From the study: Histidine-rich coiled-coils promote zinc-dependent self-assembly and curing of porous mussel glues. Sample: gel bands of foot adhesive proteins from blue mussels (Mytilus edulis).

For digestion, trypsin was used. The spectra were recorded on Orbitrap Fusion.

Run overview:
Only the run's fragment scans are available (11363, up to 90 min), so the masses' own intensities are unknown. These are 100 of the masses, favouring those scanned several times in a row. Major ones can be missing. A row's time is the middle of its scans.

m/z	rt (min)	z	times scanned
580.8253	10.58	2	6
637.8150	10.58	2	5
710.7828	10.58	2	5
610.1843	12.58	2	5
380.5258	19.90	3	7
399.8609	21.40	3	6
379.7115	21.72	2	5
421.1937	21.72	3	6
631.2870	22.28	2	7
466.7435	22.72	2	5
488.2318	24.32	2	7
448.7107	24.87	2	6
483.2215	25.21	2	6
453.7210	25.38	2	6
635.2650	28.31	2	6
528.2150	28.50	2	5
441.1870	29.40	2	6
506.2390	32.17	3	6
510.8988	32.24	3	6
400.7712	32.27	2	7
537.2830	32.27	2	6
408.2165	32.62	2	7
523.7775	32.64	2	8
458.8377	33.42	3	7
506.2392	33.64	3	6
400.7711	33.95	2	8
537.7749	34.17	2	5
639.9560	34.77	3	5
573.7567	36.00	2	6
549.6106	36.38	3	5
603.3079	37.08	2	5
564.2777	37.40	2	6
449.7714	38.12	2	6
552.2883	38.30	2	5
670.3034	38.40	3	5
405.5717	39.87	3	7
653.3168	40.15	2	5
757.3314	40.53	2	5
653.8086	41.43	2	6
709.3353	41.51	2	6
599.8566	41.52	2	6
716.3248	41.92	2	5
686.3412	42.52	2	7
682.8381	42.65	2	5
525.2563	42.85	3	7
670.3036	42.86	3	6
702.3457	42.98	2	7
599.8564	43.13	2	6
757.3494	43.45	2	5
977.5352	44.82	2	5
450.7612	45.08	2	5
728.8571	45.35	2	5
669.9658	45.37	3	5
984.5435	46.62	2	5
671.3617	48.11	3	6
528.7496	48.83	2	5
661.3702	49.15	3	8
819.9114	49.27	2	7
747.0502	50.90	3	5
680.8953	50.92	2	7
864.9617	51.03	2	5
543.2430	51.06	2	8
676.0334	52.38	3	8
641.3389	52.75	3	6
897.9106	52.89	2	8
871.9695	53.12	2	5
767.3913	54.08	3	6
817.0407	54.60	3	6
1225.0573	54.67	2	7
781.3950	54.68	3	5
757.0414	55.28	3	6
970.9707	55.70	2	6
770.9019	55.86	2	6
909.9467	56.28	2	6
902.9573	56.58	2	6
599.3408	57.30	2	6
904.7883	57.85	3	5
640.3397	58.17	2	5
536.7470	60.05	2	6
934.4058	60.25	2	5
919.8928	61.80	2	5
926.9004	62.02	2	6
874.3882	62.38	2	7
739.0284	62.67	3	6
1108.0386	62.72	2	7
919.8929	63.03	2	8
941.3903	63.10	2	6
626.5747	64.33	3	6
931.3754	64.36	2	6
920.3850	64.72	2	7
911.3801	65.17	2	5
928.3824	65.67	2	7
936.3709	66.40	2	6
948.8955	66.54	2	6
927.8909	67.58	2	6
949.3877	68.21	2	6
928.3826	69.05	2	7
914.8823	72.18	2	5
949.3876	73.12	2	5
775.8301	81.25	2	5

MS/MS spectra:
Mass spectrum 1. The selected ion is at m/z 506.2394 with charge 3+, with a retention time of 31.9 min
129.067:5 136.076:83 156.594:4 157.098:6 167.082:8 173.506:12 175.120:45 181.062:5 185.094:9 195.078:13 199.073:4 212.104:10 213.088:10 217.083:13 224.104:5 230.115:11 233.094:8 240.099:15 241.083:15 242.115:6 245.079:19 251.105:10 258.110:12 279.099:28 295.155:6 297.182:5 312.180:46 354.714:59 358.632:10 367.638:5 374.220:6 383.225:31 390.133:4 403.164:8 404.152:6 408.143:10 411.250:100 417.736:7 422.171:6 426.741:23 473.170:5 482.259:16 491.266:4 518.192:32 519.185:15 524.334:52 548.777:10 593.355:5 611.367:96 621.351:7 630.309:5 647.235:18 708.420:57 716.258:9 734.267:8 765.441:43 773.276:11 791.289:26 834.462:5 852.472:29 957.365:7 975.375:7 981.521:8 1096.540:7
Peak labels: {"imm Y": 136.076, "y2^2": 156.594, "int. PS-CO": 157.098, "int. PS-H2O": 167.082, "y1": 175.120, "int. PS": 185.094, "int. ES-H2O": 199.073, "int. ES": 217.083, "int. SGP-H2O": 224.104, "a2": 230.115, "b2-H2O": 240.099, "b2-NH3": 241.083, "int. SGP": 242.115, "int. DE": 245.079, "int. YD-CO": 251.105, "b2": 258.110, "int. YD": 279.099, "y2-NH3": 295.155, "y5-H2O^2": 297.182, "y2": 312.180, "y6^2": 354.714, "y7-H2O^2": 374.220, "y7^2": 383.225, "int. EYD-H2O": 390.133, "b3-H2O": 403.164, "b3-NH3": 404.152, "int. EYD": 408.143, "y3": 411.250, "y8-H2O^2": 417.736, "y8^2": 426.741, "y9-H2O^2": 482.259, "y9^2": 491.266, "b4-H2O": 518.192, "y4": 524.334, "y10^2": 548.777, "y5-H2O": 593.355, "y5": 611.367, "y11^2": 630.309, "b5-H2O": 647.235, "y6": 708.420, "b6-H2O": 734.267, "y7": 765.441, "b7-H2O": 791.289, "y8-H2O": 834.462, "y8": 852.472, "b9-H2O": 975.375, "y9": 981.521, "y10": 1096.540}
First choice: QEYDESGPSIVHR, 0.99
From: ACTB_G1 (MEDL_51363, A0A8S3U9V1)

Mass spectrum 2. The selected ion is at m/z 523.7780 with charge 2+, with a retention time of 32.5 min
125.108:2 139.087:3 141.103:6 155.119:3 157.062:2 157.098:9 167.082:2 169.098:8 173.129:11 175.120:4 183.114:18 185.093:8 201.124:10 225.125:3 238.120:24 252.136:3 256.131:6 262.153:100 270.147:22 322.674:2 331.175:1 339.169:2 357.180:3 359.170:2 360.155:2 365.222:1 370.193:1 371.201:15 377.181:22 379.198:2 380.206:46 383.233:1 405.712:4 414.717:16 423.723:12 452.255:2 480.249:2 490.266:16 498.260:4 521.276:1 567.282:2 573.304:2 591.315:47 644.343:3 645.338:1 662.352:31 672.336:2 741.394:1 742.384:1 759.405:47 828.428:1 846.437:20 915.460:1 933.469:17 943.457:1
Peak labels: {"int. PA-CO": 141.103, "int. SP-CO": 157.098, "int. SP-H2O": 167.082, "int. PA": 169.098, "a2": 173.129, "y1": 175.120, "b2-H2O": 183.114, "int. SP": 185.093, "b2": 201.124, "int. SPA-H2O": 238.120, "int. SPA": 256.131, "y2": 262.153, "b3-H2O": 270.147, "y6-H2O^2": 322.674, "int. SPAT": 357.180, "y3-H2O": 359.170, "y3-NH3": 360.155, "y7-H2O^2": 371.201, "y3": 377.181, "y7^2": 380.206, "int. PATL": 383.233, "y8-H2O^2": 414.717, "y8^2": 423.723, "y4": 490.266, "int. PATLN(deam)": 498.260, "y5-H2O": 573.304, "y5": 591.315, "y6-H2O": 644.343, "y6": 662.352, "y7-H2O": 741.394, "y7-NH3": 742.384, "y7": 759.405, "y8-H2O": 828.428, "y8": 846.437, "y9-H2O": 915.460, "y9": 933.469}
First choice: LSSPATLN(deam)SR, 0.99
From: Trypsin (P00761, Sus scrofa), a common contaminant

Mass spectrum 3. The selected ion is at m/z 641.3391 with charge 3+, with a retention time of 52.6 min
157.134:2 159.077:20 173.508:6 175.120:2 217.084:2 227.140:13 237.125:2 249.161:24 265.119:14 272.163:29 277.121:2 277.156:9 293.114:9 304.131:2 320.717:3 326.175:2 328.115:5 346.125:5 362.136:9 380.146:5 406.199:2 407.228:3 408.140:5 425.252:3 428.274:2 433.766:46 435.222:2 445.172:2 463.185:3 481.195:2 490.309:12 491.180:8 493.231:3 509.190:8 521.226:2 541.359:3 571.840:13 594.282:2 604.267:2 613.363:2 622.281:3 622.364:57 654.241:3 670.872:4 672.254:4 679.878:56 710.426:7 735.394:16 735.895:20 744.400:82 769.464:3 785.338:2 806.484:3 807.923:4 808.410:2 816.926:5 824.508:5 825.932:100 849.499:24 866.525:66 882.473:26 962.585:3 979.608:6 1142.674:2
Peak labels: {"b2": 159.077, "y1": 175.120, "int. DT": 217.084, "int. TY-CO": 237.125, "int. LY-CO": 249.161, "int. TY": 265.119, "b3": 272.163, "int. LY": 277.156, "int. YE": 293.114, "y5^2": 320.717, "int. PEV": 326.175, "int. EDT-H2O": 328.115, "int. EDT": 346.125, "int. DTY-H2O": 362.136, "int. DTY": 380.146, "int. LYE": 406.199, "a4": 407.228, "int. YED": 408.140, "y7-NH3^2": 425.252, "y3": 428.274, "y7^2": 433.766, "b4": 435.222, "y8^2": 490.309, "int. DTYI": 493.231, "int. YEDT": 509.190, "int. LYED": 521.226, "y4": 541.359, "y9^2": 571.840, "y10-H2O^2": 613.363, "y10^2": 622.364, "y11-H2O^2": 670.872, "y11^2": 679.878, "y12-H2O^2": 735.394, "y12-H2O^2 M+1": 735.895, "y12^2": 744.400, "y6": 769.464, "b14-H2O^2": 816.926, "b14^2": 825.932, "y7-NH3": 849.499, "y7": 866.525, "y14^2": 882.473, "y8-NH3": 962.585, "y8": 979.608, "y9": 1142.674}
First choice: SALYEDTYIPEVIRPR, 0.99
From: Uncharacterized protein (MEDL_7520, A0A8S3QCA1)

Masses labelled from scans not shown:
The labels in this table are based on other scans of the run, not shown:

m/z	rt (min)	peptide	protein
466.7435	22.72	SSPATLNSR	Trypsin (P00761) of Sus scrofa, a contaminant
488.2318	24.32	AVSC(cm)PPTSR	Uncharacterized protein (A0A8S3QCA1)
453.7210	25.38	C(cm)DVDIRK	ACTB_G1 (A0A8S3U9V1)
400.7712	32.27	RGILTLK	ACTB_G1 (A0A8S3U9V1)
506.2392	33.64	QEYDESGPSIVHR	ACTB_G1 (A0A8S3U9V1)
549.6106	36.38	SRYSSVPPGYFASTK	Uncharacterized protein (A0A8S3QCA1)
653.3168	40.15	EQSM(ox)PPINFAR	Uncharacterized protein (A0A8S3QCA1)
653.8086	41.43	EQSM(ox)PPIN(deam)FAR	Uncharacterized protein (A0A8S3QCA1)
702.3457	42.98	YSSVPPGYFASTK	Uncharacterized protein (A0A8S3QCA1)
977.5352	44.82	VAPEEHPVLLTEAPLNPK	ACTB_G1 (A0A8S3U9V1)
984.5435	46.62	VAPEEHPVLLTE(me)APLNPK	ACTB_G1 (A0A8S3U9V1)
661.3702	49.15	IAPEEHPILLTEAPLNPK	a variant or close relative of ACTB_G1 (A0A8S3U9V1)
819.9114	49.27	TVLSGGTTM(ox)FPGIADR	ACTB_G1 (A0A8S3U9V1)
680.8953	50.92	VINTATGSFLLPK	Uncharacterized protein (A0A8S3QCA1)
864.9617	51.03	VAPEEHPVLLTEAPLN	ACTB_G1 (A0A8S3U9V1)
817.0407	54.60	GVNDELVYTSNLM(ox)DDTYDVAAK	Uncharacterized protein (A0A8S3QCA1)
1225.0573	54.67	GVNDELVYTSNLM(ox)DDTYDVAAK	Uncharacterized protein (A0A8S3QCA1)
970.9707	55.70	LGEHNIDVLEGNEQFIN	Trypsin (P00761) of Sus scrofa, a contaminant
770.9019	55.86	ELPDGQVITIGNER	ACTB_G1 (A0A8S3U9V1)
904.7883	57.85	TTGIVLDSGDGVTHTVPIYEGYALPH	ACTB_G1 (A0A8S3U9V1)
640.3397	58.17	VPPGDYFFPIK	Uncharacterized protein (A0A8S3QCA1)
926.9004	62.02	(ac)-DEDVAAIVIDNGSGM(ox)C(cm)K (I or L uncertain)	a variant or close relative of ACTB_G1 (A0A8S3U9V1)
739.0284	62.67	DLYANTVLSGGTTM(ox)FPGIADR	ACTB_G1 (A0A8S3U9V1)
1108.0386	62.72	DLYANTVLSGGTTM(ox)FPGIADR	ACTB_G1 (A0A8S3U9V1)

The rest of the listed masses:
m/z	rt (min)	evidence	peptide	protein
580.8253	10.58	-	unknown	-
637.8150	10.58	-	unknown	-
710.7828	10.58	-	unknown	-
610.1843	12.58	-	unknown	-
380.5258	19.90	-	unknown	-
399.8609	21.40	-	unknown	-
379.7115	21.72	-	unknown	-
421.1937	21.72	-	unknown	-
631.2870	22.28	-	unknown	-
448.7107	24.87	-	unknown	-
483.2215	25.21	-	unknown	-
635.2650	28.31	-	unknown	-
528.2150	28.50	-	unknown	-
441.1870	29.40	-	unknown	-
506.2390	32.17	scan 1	QEYDESGPSIVHR	ACTB_G1 (A0A8S3U9V1)
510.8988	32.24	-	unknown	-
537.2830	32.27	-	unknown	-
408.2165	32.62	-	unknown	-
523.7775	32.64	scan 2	LSSPATLN(deam)SR	Trypsin (P00761) of Sus scrofa, a contaminant
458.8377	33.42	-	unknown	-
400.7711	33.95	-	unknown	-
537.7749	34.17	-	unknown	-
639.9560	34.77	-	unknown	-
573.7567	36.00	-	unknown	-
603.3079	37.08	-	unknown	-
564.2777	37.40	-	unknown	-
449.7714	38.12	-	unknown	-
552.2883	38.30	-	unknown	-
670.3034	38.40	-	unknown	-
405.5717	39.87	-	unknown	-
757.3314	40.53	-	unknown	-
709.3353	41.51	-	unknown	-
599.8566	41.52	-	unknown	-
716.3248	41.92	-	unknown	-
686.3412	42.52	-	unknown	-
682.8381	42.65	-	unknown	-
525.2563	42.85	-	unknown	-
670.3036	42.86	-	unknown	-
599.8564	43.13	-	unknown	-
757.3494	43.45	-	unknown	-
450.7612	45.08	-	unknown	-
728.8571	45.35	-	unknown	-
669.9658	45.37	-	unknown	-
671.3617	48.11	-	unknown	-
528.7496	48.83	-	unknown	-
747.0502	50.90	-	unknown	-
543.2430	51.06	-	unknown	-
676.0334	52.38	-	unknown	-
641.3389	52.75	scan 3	SALYEDTYIPEVIRPR	Uncharacterized protein (A0A8S3QCA1)
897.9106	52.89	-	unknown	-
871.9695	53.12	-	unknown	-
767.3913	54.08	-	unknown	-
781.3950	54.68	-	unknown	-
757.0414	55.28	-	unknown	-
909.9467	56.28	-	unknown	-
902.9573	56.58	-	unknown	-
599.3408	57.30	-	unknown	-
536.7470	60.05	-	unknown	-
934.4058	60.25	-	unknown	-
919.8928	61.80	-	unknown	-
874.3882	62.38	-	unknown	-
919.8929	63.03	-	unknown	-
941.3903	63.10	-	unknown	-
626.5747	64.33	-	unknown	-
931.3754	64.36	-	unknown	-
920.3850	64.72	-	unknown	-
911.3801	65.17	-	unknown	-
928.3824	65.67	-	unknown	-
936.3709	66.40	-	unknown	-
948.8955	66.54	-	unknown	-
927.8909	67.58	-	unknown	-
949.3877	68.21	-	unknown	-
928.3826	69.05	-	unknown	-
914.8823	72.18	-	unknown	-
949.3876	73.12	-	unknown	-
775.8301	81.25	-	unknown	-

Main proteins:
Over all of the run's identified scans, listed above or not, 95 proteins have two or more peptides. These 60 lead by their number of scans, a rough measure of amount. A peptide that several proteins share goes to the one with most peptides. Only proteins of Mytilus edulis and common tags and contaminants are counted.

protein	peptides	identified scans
ACTB_G1 (MEDL_51363, A0A8S3U9V1)	115	600
Trypsin (P00761, Sus scrofa), a common contaminant	27	263
Uncharacterized protein (MEDL_7520, A0A8S3QCA1)	49	161
Paramyosin (MEDL_24660, A0A8S3RM96)	64	136
Transgelin (MEDL_50287, A0A8S3UAI8)	24	56
Keratin, type II cytoskeletal 1 (KRT1, P04264, Homo sapiens), a common contaminant	28	44
Albumin (ALB, P02769, Bos taurus), a common contaminant	29	42
MUR3 (MEDL_36283, A0A8S3SX75)	20	40
Keratin, type I cytoskeletal 10 (KRT10, P13645, Homo sapiens), a common contaminant	22	38
Uncharacterized protein (MEDL_48358, A0A8S3TQ41)	26	30
SHSP domain-containing protein (MEDL_53683, A0A8S3UD50)	15	27
Keratin, type II cytoskeletal 2 epidermal (KRT2, P35908, Homo sapiens), a common contaminant	24	25
Keratin, type I cytoskeletal 9 (KRT9, P35527, Homo sapiens), a common contaminant	13	24
MYH6_7 (MEDL_36678, A0A8S3T3B5)	15	18
Isocitrate dehydrogenase [NADP] (MEDL_67662, A0A8S3VHW6)	12	18
COL6A (MEDL_55952, A0A8S3URJ1)	7	18
E2.7.3.3 (MEDL_17600, A0A8S3R8F7)	12	17
Elongation factor 1-gamma (MEDL_43328, A0A8S3TL22)	12	15
Tubulin beta chain (MEDL_24666, A0A8S3RWK7)	8	14
Keratin, type II cytoskeletal 5 (KRT5, P13647, Homo sapiens), a common contaminant	12	13
RP-L4e (MEDL_41054, A0A8S3T394)	11	12
TMOD (MEDL_14474, A0A8S3QS36)	10	12
Dolichyl-diphosphooligosaccharide--protein glycosyltransferase 48 kDa subunit (MEDL_40754, A0A8S3T8M1)	9	11
Intermediate filament protein (MEDL_49925, A0A8S3U9G9)	9	10
Fructose-bisphosphate aldolase (MEDL_41564, A0A8S3T4S1)	8	10
ACTR1 (MEDL_5321, A0A8S3Q404)	8	10
Obg-like ATPase 1 (MEDL_55039, A0A8S3UGN8)	7	8
Small ribosomal subunit protein uS2 (MEDL_14348, A0A8S3QVR3)	7	8
Tubulin alpha chain (MEDL_40652, A0A8S3TAK1)	7	7
acetyl-CoA C-acyltransferase (MEDL_21777, A0A8S3RL88)	7	7
Ig-like domain-containing protein (MEDL_8423, A0A8S3Q859)	7	7
Uncharacterized protein C16G5.07c,Stomatin-like protein 2, mitochondrial (MEDL_5440, A0A8S3Q175)	7	7
Elongation factor 1-alpha (D9IWS1)	6	7
Albumin (ALB, P02768, Homo sapiens), a common contaminant	6	6
MYH6_7 (MEDL_36671, A0A8S3SYT5)	6	6
Uncharacterized protein (MEDL_35123, A0A8S3SP05)	6	6
PSMC5 (MEDL_56152, A0A8S3UCN0)	6	6
SLC25A23S (MEDL_18831, A0A8S3RCR9)	5	5
mitogen-activated protein kinase kinase (MEDL_66956, A0A8S3VCR2)	5	5
RNA helicase (MEDL_40489, A0A8S3T0M3)	5	5
NDRG1 (MEDL_17547, A0A8S3R4N5)	5	5
Keratin, type I cytoskeletal 14 (KRT14, P02533, Homo sapiens), a common contaminant	4	5
Lysozyme C (LYZ, P00698, Gallus gallus), a common contaminant	4	5
KY-like immunoglobulin-like domain-containing protein (MEDL_25273, A0A8S3S2V1)	4	5
Dermcidin (DCD, P81605, Homo sapiens), a common contaminant	3	5
Tektin-1 (MEDL_62463, A0A8S3UZ34)	4	4
Protein disulfide-isomerase (MEDL_49254, A0A8S3TYR7)	4	4
PMPCB (MEDL_52818, A0A8S3U3K4)	4	4
LSC2 (MEDL_37674, A0A8S3T1M2)	4	4
Uncharacterized protein (MEDL_50978, A0A8S3TZW3)	4	4
Phosphoglycerate kinase (MEDL_47863, A0A8S3TUX8)	4	4
Complex I-49kD (MEDL_26464, A0A8S3RW55)	4	4
Radial spoke head 1 homolog (MEDL_19809, A0A8S3RFC1)	4	4
YBX1 (MEDL_41175, A0A8S3TBN4)	4	4
TAGLN (MEDL_63466, A0A8S3V391)	4	4
Eukaryotic translation initiation factor 3 subunit E,Eukaryotic translation initiation factor 3 subunit E-B,Eukaryotic translation initiation factor 3 subunit E-A (MEDL_37333, A0A8S3T0L3)	3	4
Tropomyosin (Q25457)	3	3
TNS (MEDL_19678, A0A8S3R7Q8)	3	3
Four and a half LIM domains protein 5,Four and a half LIM domains protein 1,Four and a half LIM domains protein 2,Four and a half LIM domains protein 3,Protein espinas (MEDL_12719, A0A8S3QQN0)	3	3
Actin-modulator (MEDL_13851, A0A8S3QXW2)	3	3